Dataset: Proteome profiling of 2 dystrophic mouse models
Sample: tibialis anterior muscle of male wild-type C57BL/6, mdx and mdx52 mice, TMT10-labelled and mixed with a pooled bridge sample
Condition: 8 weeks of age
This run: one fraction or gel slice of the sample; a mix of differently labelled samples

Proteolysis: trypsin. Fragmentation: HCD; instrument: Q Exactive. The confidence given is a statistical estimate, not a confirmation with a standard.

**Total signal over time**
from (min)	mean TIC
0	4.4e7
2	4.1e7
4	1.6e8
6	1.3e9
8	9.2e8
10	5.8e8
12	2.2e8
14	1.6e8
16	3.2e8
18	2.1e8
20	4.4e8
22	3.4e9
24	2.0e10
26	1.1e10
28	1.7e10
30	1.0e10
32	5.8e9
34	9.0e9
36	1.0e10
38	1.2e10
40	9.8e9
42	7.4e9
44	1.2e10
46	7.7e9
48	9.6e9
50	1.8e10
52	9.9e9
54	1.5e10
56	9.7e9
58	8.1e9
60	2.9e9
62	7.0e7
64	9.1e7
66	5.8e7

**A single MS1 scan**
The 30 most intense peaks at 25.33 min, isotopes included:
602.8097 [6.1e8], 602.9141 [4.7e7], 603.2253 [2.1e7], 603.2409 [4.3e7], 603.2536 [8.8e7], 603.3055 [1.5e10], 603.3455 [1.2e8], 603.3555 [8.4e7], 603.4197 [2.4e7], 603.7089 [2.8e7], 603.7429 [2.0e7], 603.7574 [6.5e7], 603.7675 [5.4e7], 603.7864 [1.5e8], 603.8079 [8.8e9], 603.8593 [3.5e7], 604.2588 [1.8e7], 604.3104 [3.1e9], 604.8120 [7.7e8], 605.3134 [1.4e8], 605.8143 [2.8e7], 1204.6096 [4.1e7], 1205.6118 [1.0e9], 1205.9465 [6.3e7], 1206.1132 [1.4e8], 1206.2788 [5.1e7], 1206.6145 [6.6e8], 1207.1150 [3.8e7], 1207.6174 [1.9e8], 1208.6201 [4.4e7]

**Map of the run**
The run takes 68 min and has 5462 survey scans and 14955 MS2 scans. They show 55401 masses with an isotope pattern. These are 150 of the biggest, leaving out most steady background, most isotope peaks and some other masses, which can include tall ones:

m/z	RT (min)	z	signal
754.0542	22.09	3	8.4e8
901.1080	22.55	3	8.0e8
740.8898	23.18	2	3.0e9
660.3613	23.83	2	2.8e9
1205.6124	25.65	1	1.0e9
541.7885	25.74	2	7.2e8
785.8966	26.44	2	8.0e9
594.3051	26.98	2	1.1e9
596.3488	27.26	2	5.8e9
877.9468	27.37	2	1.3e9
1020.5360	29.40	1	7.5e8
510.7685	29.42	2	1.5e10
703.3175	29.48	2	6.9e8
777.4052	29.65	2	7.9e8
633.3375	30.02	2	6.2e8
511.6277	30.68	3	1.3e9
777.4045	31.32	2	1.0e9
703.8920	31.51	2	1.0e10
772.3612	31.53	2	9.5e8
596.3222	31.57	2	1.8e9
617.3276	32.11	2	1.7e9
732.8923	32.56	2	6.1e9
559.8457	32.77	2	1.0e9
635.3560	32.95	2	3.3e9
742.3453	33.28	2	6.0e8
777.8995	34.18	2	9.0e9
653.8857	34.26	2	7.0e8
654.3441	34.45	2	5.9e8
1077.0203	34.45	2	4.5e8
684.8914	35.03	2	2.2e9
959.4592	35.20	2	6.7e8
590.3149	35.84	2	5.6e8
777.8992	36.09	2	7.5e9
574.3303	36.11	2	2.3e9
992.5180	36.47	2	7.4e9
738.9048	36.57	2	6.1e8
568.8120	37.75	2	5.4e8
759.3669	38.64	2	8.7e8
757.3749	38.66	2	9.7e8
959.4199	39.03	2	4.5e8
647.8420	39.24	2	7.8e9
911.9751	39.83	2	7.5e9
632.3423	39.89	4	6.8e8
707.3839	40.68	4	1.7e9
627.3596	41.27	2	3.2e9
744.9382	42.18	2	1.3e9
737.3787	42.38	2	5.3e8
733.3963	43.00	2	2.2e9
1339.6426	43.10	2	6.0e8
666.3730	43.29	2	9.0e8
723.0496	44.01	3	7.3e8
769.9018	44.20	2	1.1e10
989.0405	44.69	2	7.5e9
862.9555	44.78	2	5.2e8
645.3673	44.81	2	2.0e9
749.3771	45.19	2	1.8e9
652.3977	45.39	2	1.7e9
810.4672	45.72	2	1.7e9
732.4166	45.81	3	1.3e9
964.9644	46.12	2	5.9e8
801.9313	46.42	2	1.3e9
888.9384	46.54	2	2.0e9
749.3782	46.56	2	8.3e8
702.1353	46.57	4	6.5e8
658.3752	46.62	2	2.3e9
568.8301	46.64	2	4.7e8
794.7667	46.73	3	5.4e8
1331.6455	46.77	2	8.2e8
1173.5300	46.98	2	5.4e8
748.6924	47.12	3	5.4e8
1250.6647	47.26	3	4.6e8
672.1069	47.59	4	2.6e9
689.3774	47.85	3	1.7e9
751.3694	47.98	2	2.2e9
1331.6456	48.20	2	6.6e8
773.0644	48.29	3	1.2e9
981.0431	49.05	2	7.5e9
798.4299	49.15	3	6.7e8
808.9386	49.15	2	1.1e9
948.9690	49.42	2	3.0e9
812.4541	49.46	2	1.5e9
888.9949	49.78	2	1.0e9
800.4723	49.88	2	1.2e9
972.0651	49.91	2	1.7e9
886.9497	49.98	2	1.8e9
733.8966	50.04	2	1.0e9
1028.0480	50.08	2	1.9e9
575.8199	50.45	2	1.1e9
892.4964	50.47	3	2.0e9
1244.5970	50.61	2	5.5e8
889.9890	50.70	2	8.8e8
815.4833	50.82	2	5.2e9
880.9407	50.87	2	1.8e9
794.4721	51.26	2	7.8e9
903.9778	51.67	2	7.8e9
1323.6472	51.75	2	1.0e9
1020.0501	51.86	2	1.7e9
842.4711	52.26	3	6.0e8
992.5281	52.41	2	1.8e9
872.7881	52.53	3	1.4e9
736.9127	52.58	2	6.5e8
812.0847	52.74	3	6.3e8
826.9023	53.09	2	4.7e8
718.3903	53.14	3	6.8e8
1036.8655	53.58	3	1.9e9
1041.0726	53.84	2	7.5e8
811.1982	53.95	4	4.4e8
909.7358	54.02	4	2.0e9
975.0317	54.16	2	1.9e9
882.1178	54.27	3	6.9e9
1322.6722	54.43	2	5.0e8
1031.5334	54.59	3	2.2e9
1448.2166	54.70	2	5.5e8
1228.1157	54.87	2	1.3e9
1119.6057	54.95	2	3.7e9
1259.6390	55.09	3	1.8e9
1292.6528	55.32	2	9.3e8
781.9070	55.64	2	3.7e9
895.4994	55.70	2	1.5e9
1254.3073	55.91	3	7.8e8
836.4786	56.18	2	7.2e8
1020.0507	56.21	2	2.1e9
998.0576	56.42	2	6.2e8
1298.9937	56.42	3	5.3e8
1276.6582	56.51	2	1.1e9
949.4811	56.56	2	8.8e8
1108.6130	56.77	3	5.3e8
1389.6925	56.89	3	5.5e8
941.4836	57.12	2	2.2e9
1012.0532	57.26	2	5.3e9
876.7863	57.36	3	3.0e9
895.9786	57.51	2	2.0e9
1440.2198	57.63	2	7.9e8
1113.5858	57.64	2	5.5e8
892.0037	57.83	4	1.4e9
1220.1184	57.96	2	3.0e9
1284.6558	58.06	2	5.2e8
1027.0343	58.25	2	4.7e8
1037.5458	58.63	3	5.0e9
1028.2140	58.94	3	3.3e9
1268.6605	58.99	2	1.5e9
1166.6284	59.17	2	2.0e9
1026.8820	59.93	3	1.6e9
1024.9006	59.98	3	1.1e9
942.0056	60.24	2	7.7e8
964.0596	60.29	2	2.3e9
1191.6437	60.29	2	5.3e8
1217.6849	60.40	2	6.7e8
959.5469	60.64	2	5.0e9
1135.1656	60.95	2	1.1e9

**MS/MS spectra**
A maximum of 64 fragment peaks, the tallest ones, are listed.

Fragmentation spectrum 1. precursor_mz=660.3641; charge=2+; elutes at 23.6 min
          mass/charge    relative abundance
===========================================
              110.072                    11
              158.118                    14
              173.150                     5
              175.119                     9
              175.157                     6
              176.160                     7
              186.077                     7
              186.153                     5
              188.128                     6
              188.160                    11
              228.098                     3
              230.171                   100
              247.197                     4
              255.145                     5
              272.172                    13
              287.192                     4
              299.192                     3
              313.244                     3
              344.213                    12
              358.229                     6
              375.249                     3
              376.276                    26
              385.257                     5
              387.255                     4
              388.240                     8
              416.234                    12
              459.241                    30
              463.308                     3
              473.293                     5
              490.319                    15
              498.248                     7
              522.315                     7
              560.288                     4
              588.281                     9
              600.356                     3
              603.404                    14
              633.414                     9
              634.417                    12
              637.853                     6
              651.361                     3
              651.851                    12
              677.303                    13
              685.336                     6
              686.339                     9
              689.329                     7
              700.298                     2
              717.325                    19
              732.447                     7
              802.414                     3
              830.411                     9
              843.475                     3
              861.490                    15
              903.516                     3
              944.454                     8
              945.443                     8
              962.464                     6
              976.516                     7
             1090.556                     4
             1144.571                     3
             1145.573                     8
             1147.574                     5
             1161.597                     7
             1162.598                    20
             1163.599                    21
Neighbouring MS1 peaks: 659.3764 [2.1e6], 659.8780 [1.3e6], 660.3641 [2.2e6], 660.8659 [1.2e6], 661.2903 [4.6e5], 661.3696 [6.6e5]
Ions assigned:
230.171: tag ion
459.241: b2
376.276: y1
717.325: b4
861.490: y5
490.319: y2
603.404: y3
651.851: parent-NH3++
344.213: b1
588.281: b3
830.411: b5
944.454: b6
976.516: y6
689.329: a4
732.447: y4
473.293: y2-NH3
560.288: a3
843.475: y5-H2O
651.361: parent-H2O++
802.414: a5
700.298: b4-NH3
Likeliest peptide: [+229.1629]-NDEELNK[+229.1629]
Confidence: high
Alternative assignments: none found

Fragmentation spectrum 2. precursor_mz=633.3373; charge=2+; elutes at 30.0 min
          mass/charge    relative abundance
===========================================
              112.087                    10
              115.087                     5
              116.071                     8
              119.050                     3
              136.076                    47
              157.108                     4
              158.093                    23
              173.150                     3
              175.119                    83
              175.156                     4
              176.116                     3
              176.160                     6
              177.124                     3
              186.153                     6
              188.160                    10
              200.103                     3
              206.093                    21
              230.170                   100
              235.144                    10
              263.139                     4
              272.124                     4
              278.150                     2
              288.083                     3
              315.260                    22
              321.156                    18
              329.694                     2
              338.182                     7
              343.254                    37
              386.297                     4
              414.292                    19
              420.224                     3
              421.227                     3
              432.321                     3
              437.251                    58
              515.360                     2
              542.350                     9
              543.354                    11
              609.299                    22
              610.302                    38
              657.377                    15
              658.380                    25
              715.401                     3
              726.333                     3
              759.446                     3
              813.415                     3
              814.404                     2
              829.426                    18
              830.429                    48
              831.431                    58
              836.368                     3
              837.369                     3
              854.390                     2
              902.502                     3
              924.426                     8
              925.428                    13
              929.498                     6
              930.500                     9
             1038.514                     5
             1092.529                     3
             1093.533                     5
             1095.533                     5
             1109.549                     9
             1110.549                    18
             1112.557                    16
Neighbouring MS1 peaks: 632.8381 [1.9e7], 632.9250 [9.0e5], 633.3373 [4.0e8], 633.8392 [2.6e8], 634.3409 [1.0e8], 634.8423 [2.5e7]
Ions assigned:
230.170: tag ion
175.119: y1
437.251: y3
136.076: Y immonium
343.254: b1
158.093: y1-NH3
315.260: a1
609.299: y5
414.292: b2
321.156: y2-NH3
829.426: b6
657.377: b4
235.144: internal-VY-CO
112.087: R-NH3 immonium
542.350: b3
338.182: y2
157.108: y1-H2O
263.139: internal-VY
386.297: a2
272.124: internal-GDV
288.083: internal-DGD
200.103: internal-AQ
420.224: y3-NH3
Likeliest peptide: [+229.1629]-LAQDGDVYR
Confidence: high
Alternative assignments: none found

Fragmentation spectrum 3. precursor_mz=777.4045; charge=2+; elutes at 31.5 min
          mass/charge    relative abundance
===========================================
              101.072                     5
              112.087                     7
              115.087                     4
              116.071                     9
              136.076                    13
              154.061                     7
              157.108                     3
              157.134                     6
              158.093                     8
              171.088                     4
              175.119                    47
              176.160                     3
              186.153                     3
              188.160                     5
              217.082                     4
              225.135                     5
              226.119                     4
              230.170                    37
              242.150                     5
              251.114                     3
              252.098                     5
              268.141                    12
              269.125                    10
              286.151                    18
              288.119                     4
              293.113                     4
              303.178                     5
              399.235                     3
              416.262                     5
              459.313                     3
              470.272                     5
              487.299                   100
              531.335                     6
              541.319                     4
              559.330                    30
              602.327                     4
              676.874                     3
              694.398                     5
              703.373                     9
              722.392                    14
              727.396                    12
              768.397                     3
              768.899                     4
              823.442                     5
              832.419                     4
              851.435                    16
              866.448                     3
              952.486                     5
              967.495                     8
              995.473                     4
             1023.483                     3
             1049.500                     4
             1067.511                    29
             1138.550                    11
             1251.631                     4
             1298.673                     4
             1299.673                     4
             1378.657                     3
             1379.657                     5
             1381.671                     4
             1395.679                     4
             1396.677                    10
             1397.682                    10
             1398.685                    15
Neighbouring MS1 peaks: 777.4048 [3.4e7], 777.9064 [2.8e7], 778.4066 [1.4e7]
Ions assigned:
487.299: y4
175.119: y1
230.170: tag ion
559.330: b2
1067.511: b6
286.151: y2-NH3
851.435: b4
722.392: b3
136.076: Y immonium
1138.550: b7
703.373: y6
158.093: y1-NH3
112.087: R-NH3 immonium
531.335: a2
303.178: y2
694.398: a3
101.072: Q immonium
242.150: internal-IQ
416.262: y3
823.442: a4
952.486: b5
470.272: y4-NH3
832.419: y7
293.113: internal-YE
288.119: internal-TDA
541.319: b2-H2O
995.473: y8
1251.631: b8
217.082: internal-TD
602.327: y5
768.899: parent-NH3++
1049.500: b6-H2O
768.397: parent-H2O++
399.235: y3-NH3
157.108: y1-H2O
Likeliest peptide: [+229.1629]-TK[+100.0160]YETDAIQR
Confidence: fairly high
Alternative assignments: none found

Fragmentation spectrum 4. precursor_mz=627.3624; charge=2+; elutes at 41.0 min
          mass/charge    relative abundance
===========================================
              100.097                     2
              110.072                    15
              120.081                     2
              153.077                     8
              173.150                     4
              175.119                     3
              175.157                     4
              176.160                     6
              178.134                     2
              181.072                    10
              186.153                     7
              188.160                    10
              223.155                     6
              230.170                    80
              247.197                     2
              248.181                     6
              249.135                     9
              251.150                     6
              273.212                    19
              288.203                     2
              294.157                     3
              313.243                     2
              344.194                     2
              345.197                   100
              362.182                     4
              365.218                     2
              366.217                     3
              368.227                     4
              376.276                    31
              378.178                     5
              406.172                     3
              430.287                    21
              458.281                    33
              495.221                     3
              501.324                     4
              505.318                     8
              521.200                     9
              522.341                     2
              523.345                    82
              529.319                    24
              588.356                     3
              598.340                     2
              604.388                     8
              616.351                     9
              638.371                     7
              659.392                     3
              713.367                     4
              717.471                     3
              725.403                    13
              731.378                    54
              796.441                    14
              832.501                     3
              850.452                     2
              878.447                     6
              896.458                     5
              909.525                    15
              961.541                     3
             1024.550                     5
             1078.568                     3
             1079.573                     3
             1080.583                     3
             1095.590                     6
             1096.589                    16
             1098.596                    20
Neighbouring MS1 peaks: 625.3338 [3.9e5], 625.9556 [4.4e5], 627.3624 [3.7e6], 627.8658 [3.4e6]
Ions assigned:
345.197: b1
523.345: y2
230.170: tag ion
731.378: b5
458.281: b2
376.276: y1
529.319: b3
430.287: a2
909.525: y6
796.441: y5
725.403: y4
616.351: b4
638.371: y3
878.447: b6
501.324: a3
713.367: b5-H2O
588.356: a4
120.081: F immonium
598.340: b4-H2O
850.452: a6
Likeliest peptide: [+229.1629]-DIASDFK[+229.1629]
Confidence: high
Alternative assignments: none found

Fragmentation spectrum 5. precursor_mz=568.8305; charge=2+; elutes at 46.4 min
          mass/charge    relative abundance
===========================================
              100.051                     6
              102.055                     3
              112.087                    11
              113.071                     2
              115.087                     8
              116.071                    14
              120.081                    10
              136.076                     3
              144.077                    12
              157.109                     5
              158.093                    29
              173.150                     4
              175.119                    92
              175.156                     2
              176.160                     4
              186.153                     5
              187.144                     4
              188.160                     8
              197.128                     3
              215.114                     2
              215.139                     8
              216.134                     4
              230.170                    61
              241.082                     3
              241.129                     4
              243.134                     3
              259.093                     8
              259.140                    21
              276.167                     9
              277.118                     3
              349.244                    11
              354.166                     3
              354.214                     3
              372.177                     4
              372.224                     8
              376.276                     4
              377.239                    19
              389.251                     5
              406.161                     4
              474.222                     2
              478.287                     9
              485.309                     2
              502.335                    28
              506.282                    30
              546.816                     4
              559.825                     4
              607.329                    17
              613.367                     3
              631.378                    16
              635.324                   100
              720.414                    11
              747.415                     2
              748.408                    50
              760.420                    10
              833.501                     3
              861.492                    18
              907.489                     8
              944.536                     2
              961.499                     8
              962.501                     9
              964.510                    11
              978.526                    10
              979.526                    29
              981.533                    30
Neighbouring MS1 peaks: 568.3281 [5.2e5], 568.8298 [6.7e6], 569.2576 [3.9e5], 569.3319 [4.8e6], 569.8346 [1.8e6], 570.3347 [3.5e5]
Ions assigned:
635.324: b3
175.119: y1
230.170: tag ion
748.408: b4
506.282: b2
158.093: y1-NH3
502.335: y4
259.140: y2-NH3
377.239: b1
861.492: b5
607.329: a3
631.378: y5
349.244: a1
112.087: R-NH3 immonium
720.414: a4
760.420: y6
120.081: F immonium
478.287: a2
276.167: y2
372.224: y3-NH3
215.139: internal-LT
259.093: internal-EE
389.251: y3
157.109: y1-H2O
372.177: internal-EEI
559.825: parent-H2O++
187.144: internal-LT-CO
102.055: E immonium
354.166: internal-EEI-H2O
197.128: internal-LT-H2O
613.367: y5-H2O
833.501: a5
241.082: internal-EE-H2O
243.134: internal-EI
944.536: b6-H2O
485.309: y4-NH3
Likeliest peptide: [+229.1629]-FEEILTR
Confidence: high
Alternative assignments: none found

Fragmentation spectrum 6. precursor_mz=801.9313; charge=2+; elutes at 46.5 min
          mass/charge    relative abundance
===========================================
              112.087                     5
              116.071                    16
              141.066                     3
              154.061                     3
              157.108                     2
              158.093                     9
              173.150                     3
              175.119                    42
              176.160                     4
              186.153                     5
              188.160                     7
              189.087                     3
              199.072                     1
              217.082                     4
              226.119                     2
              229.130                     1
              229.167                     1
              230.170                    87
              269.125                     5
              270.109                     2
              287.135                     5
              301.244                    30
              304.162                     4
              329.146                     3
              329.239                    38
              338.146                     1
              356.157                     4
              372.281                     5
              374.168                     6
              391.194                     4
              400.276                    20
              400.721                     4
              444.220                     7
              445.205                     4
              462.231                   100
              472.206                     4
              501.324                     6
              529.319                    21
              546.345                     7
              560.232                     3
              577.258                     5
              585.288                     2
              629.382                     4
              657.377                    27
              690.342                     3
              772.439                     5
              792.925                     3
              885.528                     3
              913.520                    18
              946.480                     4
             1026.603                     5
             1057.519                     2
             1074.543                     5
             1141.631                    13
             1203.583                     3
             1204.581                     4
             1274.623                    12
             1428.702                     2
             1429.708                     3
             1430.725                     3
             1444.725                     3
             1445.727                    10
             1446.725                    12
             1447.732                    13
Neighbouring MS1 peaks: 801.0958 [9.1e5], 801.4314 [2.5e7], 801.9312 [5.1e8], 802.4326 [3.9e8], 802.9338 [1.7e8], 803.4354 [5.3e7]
Ions assigned:
462.231: y4
230.170: tag ion
175.119: y1
913.520: b6
1141.631: b8
158.093: y1-NH3
444.220: y4-H2O
374.168: y3-NH3
577.258: y5
287.135: y2-NH3
112.087: R-NH3 immonium
1026.603: b7
391.194: y3
445.205: y4-NH3
304.162: y2
792.925: parent-H2O++
690.342: y6
329.146: internal-AEQ
560.232: y5-NH3
885.528: a6
157.108: y1-H2O
Likeliest peptide: [+229.1629]-IAEQELLDASER
Confidence: high
Alternative assignments: none found

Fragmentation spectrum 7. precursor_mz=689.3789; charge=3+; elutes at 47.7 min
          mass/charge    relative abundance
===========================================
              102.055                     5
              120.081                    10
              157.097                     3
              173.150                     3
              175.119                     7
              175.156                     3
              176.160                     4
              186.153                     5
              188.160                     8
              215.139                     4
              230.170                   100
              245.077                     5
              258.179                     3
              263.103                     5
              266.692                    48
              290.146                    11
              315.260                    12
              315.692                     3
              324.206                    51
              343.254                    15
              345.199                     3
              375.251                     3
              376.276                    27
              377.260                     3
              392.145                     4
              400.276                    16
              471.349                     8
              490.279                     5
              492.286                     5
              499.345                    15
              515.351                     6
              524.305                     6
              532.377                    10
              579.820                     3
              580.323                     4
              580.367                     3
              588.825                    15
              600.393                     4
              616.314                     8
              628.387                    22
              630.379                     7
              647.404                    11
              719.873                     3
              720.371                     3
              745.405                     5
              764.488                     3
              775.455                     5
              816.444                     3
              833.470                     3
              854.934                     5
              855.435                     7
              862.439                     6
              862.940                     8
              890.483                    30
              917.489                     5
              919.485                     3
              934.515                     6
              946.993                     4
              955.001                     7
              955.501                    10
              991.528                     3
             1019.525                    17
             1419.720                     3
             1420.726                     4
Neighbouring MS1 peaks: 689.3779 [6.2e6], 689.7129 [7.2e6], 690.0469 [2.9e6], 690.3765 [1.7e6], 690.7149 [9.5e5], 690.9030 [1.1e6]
Ions assigned:
230.170: tag ion
324.206: y3++
266.692: y2++
890.483: b6
376.276: y1
628.387: b4
1019.525: b7
400.276: b2
343.254: b1
588.825: y8++
499.345: b3
315.260: a1
647.404: y3
532.377: y2
120.081: F immonium
471.349: a3
862.940: y13++ M+1
630.379: y3-NH3
524.305: y7++
862.439: y13++
515.351: y2-NH3
934.515: y6
245.077: internal-DE
917.489: y6-NH3
102.055: E immonium
745.405: y4-NH3
263.103: internal-FD
775.455: b5
392.145: internal-EFD
600.393: a4
580.323: y8-H2O++ M+1
1420.726: y10-H2O
215.139: internal-IT
258.179: y2-NH3++
720.371: y10++ M+1
315.692: y3-NH3++
991.528: a7
816.444: y5-NH3
579.820: y8-H2O++
1419.720: b11
833.470: y5
719.873: y10++
157.097: internal-GV
Likeliest peptide: [+229.1629]-LGVEFDEITADDRK[+229.1629]
Confidence: high
Alternative assignments: none found

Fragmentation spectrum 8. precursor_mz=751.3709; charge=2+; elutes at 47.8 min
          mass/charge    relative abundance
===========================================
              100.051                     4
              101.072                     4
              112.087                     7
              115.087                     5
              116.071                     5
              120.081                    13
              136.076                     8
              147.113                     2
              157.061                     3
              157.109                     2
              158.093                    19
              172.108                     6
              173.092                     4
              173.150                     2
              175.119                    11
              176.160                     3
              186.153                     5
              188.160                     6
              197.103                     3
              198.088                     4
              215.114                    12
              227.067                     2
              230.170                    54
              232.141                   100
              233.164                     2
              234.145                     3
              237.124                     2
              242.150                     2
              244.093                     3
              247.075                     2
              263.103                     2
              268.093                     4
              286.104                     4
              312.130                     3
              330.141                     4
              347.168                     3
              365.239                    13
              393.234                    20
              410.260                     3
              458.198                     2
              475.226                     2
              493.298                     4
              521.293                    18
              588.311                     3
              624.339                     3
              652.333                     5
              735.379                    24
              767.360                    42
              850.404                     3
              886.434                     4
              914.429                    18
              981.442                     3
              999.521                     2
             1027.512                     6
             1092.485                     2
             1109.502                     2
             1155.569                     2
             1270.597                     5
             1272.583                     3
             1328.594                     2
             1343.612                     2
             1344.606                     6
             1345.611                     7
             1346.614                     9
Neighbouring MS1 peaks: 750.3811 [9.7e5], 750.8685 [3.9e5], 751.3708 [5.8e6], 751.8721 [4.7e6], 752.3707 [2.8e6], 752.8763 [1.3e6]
Ions assigned:
232.141: y2
230.170: tag ion
767.360: b4
735.379: y6
393.234: b1
158.093: y1-NH3
521.293: b2
914.429: b5
365.239: a1
120.081: F immonium
215.114: y2-NH3
175.119: y1
136.076: Y immonium
112.087: R-NH3 immonium
1027.512: b6
652.333: b3
1270.597: b8
101.072: Q immonium
886.434: a5
493.298: a2
330.141: y3-NH3
347.168: y3
244.093: internal-QD
981.442: y8
588.311: y5
624.339: a3
850.404: y7
1092.485: y9-NH3
1109.502: y9
157.109: y1-H2O
999.521: a6
475.226: y4
263.103: internal-DF
247.075: internal-MD
458.198: y4-NH3
1155.569: b7
242.150: internal-LQ
Likeliest peptide: [+229.1629]-YQMDFLQDGR
Confidence: high
Alternative assignments: none found

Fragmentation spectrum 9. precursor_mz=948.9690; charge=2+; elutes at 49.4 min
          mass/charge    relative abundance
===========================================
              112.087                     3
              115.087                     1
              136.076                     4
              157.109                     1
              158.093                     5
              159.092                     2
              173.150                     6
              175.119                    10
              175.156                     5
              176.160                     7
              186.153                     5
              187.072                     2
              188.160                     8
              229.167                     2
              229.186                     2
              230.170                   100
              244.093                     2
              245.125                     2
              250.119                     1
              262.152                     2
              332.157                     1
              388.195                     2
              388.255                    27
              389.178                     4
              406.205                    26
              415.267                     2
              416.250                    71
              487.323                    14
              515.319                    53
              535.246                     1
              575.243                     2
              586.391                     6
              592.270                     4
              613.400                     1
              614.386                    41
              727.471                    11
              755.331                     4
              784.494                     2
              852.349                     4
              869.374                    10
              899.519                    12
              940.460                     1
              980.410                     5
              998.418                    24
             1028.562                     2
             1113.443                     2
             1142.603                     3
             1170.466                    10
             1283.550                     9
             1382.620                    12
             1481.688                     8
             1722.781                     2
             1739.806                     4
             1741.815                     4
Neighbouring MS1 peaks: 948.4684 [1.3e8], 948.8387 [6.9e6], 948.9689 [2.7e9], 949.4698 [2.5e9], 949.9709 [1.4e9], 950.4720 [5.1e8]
Ions assigned:
230.170: tag ion
416.250: b1
515.319: b2
614.386: b3
388.255: a1
406.205: y4
998.418: y9
487.323: a2
1382.620: y13
899.519: b6
727.471: b4
869.374: y8
1170.466: y11
175.119: y1
1283.550: y12
1481.688: y14
586.391: a3
158.093: y1-NH3
980.410: y9-H2O
852.349: y8-NH3
136.076: Y immonium
592.270: y6
755.331: y7
389.178: y4-NH3
112.087: R-NH3 immonium
1142.603: b8
784.494: b5
245.125: y2-NH3
575.243: y6-NH3
388.195: y4-H2O
1113.443: y10
159.092: W immonium
244.093: internal-EN
1028.562: b7
187.072: internal-GE
262.152: y2
332.157: y3-NH3
940.460: parent-NH3++
157.109: y1-H2O
535.246: y5
Likeliest peptide: [+229.1629]-WVVIGDENYGEGSSR
Confidence: high
Alternative assignments: none found

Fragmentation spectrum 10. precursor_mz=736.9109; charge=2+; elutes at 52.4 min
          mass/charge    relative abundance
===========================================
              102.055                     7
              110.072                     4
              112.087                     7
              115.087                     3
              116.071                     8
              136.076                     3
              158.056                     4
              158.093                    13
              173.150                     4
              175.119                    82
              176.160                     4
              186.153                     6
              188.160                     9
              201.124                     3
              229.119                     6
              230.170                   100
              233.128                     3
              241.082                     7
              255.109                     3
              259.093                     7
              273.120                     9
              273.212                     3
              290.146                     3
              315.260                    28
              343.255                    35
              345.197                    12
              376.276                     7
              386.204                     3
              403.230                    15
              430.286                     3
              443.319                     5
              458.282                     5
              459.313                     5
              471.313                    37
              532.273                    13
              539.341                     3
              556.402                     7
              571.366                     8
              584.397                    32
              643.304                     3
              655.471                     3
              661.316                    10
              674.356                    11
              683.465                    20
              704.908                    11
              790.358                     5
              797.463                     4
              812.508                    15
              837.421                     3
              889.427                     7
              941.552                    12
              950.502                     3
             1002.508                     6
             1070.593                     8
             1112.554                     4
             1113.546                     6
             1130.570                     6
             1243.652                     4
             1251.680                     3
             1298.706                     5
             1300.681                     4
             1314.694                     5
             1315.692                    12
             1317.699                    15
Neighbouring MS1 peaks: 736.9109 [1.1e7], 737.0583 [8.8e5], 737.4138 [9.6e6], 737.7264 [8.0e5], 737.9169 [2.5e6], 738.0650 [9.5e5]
Ions assigned:
230.170: tag ion
175.119: y1
471.313: b2
343.255: b1
584.397: b3
315.260: a1
683.465: b4
812.508: b5
403.230: y3
532.273: y4
158.093: y1-NH3
941.552: b6
661.316: y5
273.120: y2-NH3
1070.593: b7
241.082: internal-EE-H2O
889.427: y7
556.402: a3
259.093: internal-EE
102.055: E immonium
112.087: R-NH3 immonium
1113.546: y9-NH3
1130.570: y9
1002.508: y8
229.119: internal-VE
443.319: a2
790.358: y6
1298.706: b9
1112.554: y9-H2O
386.204: y3-NH3
201.124: internal-VE-CO
643.304: y5-H2O
290.146: y2
655.471: a4
Likeliest peptide: [+229.1629]-IQLVEEELDR
Confidence: high
Alternative assignments: none found

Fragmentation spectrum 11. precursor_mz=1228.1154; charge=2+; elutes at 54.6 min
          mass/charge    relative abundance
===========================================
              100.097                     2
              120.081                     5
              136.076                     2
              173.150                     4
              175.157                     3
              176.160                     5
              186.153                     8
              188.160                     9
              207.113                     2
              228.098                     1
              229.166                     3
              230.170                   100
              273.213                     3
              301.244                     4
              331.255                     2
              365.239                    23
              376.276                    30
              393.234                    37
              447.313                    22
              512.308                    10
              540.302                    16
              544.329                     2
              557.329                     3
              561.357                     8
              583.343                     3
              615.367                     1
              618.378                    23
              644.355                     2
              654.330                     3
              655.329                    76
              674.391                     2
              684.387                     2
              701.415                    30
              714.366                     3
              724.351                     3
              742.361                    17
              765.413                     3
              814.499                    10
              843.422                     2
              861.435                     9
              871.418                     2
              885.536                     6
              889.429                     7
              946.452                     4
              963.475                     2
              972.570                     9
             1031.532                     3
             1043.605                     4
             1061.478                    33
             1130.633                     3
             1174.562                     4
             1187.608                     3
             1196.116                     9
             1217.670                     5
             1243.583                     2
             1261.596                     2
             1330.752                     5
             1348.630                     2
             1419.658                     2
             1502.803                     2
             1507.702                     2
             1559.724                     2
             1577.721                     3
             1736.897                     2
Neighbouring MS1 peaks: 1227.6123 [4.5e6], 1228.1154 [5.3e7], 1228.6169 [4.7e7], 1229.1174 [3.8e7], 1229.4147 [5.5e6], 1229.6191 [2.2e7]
Ions assigned:
230.170: tag ion
655.329: b3
393.234: b1
1061.478: b7
701.415: y5-CH4SO
376.276: y1
618.378: y4
365.239: a1
447.313: y2
742.361: b4
540.302: b2
814.499: y6-CH4SO
512.308: a2
861.435: a5
1196.116: parent-CH4SO++
972.570: y8-CH4SO
561.357: y3
889.429: b5
885.536: y7-CH4SO
1330.752: y12-CH4SO
1217.670: y11-CH4SO
120.081: F immonium
1174.562: b8
1043.605: y9-CH4SO
946.452: b6
714.366: a4
1130.633: y10-CH4SO
724.351: b4-H2O
765.413: y5
1577.721: b13
1261.596: b9
1736.897: y16-CH4SO
871.418: b5-H2O
1502.803: y14-CH4SO
544.329: y3-NH3
1419.658: b11
136.076: Y immonium
1243.583: b9-H2O
1348.630: b10
1559.724: b13-H2O
Likeliest peptide: [+229.1629]-YFDSFGDLSSASAIM[+15.9949]GNAK[+229.1629]
Confidence: high
Alternative assignments: none found

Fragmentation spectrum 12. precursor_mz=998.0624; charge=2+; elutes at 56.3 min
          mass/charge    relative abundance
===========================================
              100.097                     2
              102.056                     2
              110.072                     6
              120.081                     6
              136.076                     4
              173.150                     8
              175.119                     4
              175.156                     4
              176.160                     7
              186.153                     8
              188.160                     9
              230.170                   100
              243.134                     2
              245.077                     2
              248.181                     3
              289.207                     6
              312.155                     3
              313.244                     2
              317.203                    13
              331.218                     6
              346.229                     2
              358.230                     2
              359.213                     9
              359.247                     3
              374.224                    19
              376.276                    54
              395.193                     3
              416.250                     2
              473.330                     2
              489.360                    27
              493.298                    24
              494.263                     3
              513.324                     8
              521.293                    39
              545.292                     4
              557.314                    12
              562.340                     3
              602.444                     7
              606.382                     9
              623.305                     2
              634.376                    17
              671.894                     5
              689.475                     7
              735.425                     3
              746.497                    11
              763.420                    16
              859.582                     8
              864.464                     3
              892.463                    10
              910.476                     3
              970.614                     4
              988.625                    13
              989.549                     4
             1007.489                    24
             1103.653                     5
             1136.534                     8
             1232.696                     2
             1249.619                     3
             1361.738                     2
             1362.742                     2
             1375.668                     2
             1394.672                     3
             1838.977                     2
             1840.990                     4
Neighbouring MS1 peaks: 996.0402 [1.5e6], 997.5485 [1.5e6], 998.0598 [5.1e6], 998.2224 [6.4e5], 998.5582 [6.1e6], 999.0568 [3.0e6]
Ions assigned:
230.170: tag ion
376.276: y1
521.293: b3
489.360: y2
493.298: a3
1007.489: b7
374.224: b2
634.376: b4
763.420: b5
317.203: b1
988.625: y7
746.497: y5
892.463: b6
606.382: a4
859.582: y6
1136.534: b8
689.475: y4
602.444: y3
289.207: a1
120.081: F immonium
1103.653: y8
989.549: parent-NH3++
970.614: y7-H2O
735.425: a5
864.464: a6
359.247: y1-NH3
1249.619: b9
346.229: a2
1375.668: b11-H2O
1232.696: y9
243.134: internal-IE
102.056: E immonium
245.077: internal-ED
1362.742: y10 M+1
1361.738: y10
Likeliest peptide: [+229.1629]-SGFIEEDELGSILK[+229.1629]
Confidence: high
Alternative assignments: none found

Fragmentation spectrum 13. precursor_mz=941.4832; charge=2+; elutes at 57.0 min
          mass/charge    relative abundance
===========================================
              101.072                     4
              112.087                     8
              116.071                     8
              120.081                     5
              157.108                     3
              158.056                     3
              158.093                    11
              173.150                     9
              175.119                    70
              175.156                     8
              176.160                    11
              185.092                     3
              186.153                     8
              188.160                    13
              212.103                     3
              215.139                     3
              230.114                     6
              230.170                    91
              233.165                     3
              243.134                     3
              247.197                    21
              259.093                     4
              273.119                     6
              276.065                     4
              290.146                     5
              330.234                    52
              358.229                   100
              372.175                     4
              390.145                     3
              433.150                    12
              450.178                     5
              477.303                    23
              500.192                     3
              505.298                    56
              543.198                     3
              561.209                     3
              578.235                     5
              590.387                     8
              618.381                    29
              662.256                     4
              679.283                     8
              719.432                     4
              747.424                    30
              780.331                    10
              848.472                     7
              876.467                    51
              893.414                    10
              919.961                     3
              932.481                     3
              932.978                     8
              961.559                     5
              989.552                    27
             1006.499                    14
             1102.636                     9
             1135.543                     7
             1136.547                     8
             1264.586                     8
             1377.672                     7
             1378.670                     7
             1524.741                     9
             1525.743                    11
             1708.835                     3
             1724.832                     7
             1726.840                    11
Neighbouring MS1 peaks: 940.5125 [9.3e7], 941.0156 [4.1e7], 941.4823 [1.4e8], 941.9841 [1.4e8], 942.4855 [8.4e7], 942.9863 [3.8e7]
Ions assigned:
358.229: b1
230.170: tag ion
175.119: y1
505.298: b2
330.234: a1
876.467: b5
747.424: b4
618.381: b3
989.552: b6
477.303: a2
1006.499: y8
433.150: y3-NH3
158.093: y1-NH3
1525.743: y12 M+1
780.331: y6
893.414: y7
1102.636: b7
1524.741: y12
590.387: a3
679.283: y5
1264.586: y10
112.087: R-NH3 immonium
1136.547: y9 M+1
932.978: parent-NH3++
1378.670: y11 M+1
848.472: a5
1377.672: y11
1135.543: y9
273.119: y2-NH3
230.114: internal-TQ
578.235: y4
120.081: F immonium
290.146: y2
450.178: y3
961.559: a6
276.065: internal-C[+57.0215]D
259.093: internal-EE
372.175: internal-LEE
101.072: Q immonium
719.432: a4
662.256: y5-NH3
243.134: internal-LE
215.139: internal-LT
561.209: y4-NH3
212.103: internal-TQ-H2O
390.145: internal-TQC[+57.0215]
932.481: parent-H2O++
157.108: y1-H2O
Likeliest peptide: [+229.1629]-QFLEELLTTQC[+57.0215]DR
Confidence: high
Alternative assignments: none found

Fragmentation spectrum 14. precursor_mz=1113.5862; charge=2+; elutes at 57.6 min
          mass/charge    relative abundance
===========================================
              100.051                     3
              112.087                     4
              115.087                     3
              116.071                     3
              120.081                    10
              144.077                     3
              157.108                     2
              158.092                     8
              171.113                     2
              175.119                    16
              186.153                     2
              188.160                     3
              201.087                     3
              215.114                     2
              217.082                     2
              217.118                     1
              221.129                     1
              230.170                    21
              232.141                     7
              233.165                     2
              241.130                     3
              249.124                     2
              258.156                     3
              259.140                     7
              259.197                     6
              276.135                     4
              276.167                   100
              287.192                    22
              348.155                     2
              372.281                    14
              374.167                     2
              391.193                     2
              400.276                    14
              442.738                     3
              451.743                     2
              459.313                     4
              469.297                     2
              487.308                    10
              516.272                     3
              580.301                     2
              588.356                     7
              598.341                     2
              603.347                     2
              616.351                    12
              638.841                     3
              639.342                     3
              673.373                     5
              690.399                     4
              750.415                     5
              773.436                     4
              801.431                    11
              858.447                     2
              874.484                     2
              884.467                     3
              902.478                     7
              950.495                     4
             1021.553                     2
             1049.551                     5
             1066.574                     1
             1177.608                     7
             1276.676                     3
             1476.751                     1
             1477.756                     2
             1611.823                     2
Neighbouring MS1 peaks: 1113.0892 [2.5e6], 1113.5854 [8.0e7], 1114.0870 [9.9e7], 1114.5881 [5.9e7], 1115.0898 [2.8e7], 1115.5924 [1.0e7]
Ions assigned:
276.167: y2
287.192: b1
230.170: tag ion
175.119: y1
400.276: b2
372.281: a2
616.351: b4
801.431: b6
487.308: b3
120.081: F immonium
158.092: y1-NH3
259.140: y2-NH3
902.478: b7
588.356: a4
1177.608: b9
259.197: a1
1049.551: b8
673.373: b5
750.415: y6
459.313: a3
773.436: a6
276.135: internal-FQ
112.087: R-NH3 immonium
950.495: y8
884.467: b7-H2O
258.156: y2-H2O
1276.676: b10
201.087: internal-AE
348.155: internal-AEF
391.193: y3
157.108: y1-H2O
598.341: b4-H2O
469.297: b3-H2O
874.484: a7
603.347: y5
249.124: internal-TF
1021.553: a8
1477.756: b12 M+1
171.113: internal-VA
374.167: y3-NH3
217.082: internal-SE
221.129: internal-TF-CO
1476.751: b12
Likeliest peptide: [+229.1629]-GLSEGQTFQVAEFIVDTR
Confidence: high
Alternative assignments: none found

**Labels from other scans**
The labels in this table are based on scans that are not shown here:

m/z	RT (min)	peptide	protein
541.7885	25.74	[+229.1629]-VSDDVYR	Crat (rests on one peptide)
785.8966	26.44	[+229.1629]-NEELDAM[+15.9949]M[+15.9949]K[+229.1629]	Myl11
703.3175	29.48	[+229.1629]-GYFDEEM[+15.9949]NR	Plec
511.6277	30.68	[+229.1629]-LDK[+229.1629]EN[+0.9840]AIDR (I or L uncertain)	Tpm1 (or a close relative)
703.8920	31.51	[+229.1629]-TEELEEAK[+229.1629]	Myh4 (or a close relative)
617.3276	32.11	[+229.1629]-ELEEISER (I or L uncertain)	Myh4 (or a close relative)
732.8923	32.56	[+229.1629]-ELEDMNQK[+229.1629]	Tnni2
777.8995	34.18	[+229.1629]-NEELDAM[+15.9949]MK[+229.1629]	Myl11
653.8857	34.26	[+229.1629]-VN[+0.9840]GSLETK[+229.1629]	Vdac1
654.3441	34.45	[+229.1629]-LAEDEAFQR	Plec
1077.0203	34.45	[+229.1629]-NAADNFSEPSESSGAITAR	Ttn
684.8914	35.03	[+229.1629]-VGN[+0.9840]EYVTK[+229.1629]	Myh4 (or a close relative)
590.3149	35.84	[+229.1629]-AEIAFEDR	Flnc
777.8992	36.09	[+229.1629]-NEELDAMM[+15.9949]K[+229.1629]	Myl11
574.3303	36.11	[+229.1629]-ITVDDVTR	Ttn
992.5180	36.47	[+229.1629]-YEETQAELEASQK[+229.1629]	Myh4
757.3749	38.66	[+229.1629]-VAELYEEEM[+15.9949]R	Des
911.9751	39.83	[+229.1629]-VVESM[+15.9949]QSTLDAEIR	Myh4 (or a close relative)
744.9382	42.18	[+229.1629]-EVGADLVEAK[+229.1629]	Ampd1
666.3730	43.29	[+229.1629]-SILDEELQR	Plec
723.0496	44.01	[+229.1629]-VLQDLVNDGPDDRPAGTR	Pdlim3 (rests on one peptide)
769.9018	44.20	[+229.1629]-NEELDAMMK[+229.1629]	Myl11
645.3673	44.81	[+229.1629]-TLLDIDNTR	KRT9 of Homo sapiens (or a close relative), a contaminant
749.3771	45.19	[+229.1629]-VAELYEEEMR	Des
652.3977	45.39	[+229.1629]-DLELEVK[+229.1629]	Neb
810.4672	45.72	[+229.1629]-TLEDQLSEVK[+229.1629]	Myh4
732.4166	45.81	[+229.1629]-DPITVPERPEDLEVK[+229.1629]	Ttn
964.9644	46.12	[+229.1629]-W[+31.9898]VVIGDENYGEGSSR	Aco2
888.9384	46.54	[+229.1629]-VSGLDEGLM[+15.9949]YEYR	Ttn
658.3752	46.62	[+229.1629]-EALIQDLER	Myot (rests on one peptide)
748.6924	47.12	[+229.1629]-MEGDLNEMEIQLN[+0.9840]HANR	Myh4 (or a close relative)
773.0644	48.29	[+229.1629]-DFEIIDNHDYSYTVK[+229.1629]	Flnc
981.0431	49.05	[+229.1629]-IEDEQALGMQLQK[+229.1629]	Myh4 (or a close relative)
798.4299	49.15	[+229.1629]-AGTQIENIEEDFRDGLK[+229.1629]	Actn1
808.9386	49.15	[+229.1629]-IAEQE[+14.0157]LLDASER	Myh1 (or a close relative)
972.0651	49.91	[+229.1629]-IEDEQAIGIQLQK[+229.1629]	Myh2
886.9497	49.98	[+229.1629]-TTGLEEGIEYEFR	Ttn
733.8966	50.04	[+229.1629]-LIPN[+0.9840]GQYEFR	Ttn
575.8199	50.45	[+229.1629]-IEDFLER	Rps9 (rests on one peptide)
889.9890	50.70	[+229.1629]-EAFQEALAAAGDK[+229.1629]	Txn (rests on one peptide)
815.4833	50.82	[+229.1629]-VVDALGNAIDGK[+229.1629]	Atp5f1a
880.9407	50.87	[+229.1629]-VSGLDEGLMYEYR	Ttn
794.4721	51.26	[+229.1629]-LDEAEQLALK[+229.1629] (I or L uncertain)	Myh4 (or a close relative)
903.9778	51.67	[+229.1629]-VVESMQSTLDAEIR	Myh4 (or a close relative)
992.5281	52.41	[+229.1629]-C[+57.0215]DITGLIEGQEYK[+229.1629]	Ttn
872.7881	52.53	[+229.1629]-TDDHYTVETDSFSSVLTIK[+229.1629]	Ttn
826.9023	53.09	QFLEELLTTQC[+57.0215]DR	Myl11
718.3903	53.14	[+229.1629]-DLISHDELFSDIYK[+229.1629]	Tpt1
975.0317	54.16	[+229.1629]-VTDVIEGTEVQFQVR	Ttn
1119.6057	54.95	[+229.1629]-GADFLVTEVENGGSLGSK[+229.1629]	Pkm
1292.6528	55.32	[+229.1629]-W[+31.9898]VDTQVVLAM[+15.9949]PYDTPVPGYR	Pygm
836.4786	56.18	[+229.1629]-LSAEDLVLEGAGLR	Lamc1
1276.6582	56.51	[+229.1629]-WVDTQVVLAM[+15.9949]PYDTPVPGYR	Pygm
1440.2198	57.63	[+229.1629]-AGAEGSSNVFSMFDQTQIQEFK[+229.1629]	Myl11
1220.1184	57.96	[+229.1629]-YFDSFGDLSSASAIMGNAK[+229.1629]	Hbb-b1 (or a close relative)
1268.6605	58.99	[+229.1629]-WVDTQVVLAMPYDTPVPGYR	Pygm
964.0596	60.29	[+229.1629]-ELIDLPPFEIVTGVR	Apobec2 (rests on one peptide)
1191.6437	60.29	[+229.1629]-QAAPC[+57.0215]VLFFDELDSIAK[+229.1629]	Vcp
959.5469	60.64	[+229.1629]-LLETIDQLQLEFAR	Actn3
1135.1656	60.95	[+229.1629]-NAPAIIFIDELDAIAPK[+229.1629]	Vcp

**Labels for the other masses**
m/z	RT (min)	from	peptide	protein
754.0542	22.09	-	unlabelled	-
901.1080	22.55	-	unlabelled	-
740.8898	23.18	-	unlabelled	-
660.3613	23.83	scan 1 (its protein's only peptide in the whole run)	[+229.1629]-NDEELNK[+229.1629]	H2ac4 (or a close relative) (rests on one peptide)
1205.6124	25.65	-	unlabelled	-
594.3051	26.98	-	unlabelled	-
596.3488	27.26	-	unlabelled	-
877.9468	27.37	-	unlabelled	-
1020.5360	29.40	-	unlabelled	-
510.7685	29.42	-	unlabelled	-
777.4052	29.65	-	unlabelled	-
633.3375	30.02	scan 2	[+229.1629]-LAQDGDVYR	Obscn
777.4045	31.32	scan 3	[+229.1629]-TK[+100.0160]YETDAIQR	Myh4 (or a close relative)
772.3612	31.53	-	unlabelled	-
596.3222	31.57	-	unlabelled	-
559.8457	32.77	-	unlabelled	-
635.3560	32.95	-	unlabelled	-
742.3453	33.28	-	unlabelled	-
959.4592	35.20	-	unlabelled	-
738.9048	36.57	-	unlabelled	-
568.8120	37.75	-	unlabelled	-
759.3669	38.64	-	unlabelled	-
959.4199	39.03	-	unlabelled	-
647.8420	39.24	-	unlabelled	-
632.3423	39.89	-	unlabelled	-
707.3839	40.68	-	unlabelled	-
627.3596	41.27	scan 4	[+229.1629]-DIASDFK[+229.1629]	Neb
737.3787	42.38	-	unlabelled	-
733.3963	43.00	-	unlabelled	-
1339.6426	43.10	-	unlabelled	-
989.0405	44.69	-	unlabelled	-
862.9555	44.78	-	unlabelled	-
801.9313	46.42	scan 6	[+229.1629]-IAEQELLDASER	Myh1 (or a close relative)
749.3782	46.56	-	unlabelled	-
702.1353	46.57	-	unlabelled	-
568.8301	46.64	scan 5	[+229.1629]-FEEILTR	Ckm
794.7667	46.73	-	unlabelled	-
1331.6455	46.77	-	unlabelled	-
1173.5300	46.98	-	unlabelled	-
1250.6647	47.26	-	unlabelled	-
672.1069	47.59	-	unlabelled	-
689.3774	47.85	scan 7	[+229.1629]-LGVEFDEITADDRK[+229.1629]	Fabp4
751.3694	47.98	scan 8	[+229.1629]-YQMDFLQDGR	Ttn
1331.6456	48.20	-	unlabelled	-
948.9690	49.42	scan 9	[+229.1629]-WVVIGDENYGEGSSR	Aco2
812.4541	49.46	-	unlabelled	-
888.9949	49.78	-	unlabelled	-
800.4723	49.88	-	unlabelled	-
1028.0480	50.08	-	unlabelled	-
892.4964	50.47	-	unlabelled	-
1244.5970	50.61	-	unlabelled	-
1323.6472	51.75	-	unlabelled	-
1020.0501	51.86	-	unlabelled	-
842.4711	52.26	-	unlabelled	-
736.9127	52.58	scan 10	[+229.1629]-IQLVEEELDR	Tpm1 (or a close relative)
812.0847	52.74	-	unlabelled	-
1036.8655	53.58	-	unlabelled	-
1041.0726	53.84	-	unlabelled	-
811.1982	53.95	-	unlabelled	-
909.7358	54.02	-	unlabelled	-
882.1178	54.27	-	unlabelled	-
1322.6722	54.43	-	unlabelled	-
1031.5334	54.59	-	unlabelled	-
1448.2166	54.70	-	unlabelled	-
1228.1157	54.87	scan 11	[+229.1629]-YFDSFGDLSSASAIM[+15.9949]GNAK[+229.1629]	Hbb-b1 (or a close relative)
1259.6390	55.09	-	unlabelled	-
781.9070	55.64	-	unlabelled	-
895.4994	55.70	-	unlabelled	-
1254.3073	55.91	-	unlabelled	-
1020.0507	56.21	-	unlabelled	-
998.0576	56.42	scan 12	[+229.1629]-SGFIEEDELGSILK[+229.1629]	Pvalb
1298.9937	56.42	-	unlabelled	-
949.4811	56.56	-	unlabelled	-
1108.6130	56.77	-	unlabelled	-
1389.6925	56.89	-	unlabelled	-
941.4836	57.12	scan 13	[+229.1629]-QFLEELLTTQC[+57.0215]DR	Myl11
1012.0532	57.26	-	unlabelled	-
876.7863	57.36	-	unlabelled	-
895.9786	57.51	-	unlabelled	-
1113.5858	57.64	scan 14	[+229.1629]-GLSEGQTFQVAEFIVDTR	Flnc
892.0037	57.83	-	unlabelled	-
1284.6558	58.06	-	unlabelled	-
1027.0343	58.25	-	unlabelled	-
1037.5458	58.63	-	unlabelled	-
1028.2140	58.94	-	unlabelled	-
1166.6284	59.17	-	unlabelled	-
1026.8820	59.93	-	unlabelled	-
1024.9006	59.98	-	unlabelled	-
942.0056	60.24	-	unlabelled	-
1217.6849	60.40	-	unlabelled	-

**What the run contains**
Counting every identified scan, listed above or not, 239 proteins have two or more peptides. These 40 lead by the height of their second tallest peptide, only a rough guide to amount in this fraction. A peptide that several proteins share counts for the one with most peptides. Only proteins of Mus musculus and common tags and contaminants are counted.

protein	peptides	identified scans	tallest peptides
Myosin-4 (Myh4, Q5SX39)	81	227	1.0e10 7.8e9 7.8e9
Pyruvate kinase PKM (Pkm, P52480)	7	12	5.0e9 3.7e9 4.3e7
Actin, alpha skeletal muscle (Acta1, P68134)	12	80	1.5e10 3.5e9 1.8e9
Titin (Ttn, A2ASS6)	159	203	2.3e9 2.2e9 2.0e9
Myosin regulatory light chain 11 (Myl11, P97457)	13	57	1.1e10 2.2e9 7.9e8
Nebulin (Neb, A0A571BF58)	50	64	3.2e9 1.7e9 2.4e8
Plectin (Plec, Q9QXS1)	18	27	9.0e8 6.9e8 5.9e8
Tropomyosin alpha-1 chain (Tpm1, P58771)	13	18	1.3e9 6.5e8 1.8e8
Filamin-C (Flnc, Q8VHX6)	4	7	1.2e9 5.6e8 5.5e8
Transitional endoplasmic reticulum ATPase (Vcp, Q01853)	5	7	1.1e9 5.3e8 3.2e8
ATP synthase F(1) complex subunit alpha, mitochondrial (Atp5f1a, Q03265)	8	18	5.2e9 4.1e8 1.5e8
Keratin, type I cytoskeletal 9 (KRT9, P35527, Homo sapiens), a common contaminant	4	7	2.0e9 4.0e8 1.7e8
Desmin (Des, P31001)	5	11	1.8e9 3.5e8 4.9e7
Kelch-like protein 40 (Klhl40, Q9D783)	2	6	3.5e8 3.4e8
Prelamin-A/C (Lmna, P48678)	4	4	3.9e8 3.4e8 3.7e6
Troponin I, fast skeletal muscle (Tnni2, P13412)	2	14	6.1e9 2.4e8
AMP deaminase 1 (Ampd1, Q3V1D3)	3	5	1.3e9 2.3e8 5.0e6
Dolichyl-diphosphooligosaccharide--protein glycosyltransferase subunit 1 (Rpn1, Q91YQ5)	3	3	3.9e8 2.3e8 1.9e7
Translationally-controlled tumor protein (Tpt1, P63028)	2	4	6.8e8 2.1e8
Parvalbumin alpha (Pvalb, P32848)	5	10	6.2e8 2.0e8 1.5e8
Obscurin (Obscn, A2AAJ9)	13	16	6.2e8 1.9e8 1.8e8
Albumin (Alb, P07724)	7	8	3.8e8 1.5e8 8.7e6
Alpha-actinin-3 (Actn3, O88990)	18	27	5.0e9 1.3e8 8.1e7
Sarcoplasmic/endoplasmic reticulum calcium ATPase 1 (Atp2a1, Q8R429)	13	15	2.0e8 1.3e8 1.2e8
2-oxoglutarate dehydrogenase complex component E1 (Ogdh, Q60597)	6	6	6.2e8 1.3e8 1.4e7
UTP--glucose-1-phosphate uridylyltransferase (Ugp2, Q91ZJ5)	2	2	1.6e8 1.2e8
Elongation factor 2 (Eef2, P58252)	3	8	2.6e8 1.1e8 2.7e6
Myosin-1 (Myh1, Q5SX40)	15	28	1.3e9 1.0e8 5.6e7
Troponin T, fast skeletal muscle (Tnnt3, Q9QZ47)	10	19	1.0e8 1.0e8 7.1e7
Alpha-actinin-1 (Actn1, Q7TPR4)	2	3	6.7e8 1.0e8
14-3-3 protein zeta/delta (Ywhaz, P63101)	3	6	1.0e8 9.9e7 2.8e6
Cathepsin S (Ctss, O70370)	2	2	1.2e8 9.8e7
Methylcrotonoyl-CoA carboxylase beta chain, mitochondrial (Mccc2, Q3ULD5)	2	2	9.9e7 9.8e7
Protein disulfide-isomerase (P4hb, P09103)	3	5	1.6e8 9.5e7 4.5e6
Ryanodine receptor 1 (Ryr1, E9PZQ0)	17	22	1.0e8 9.2e7 5.9e7
AHNAK nucleoprotein (Ahnak, E9Q616)	11	12	3.0e8 8.2e7 2.4e7
Cytoplasmic dynein 1 heavy chain 1 (Dync1h1, Q9JHU4)	4	5	1.3e8 7.7e7 6.6e6
Laminin subunit gamma-1 (Lamc1, P02468)	5	6	7.2e8 7.4e7 2.1e7
Glycogen phosphorylase, muscle form (Pygm, Q9WUB3)	6	17	1.5e9 7.2e7 5.2e7
Spectrin beta chain, non-erythrocytic 1 (Sptbn1, Q62261)	2	2	9.9e7 7.2e7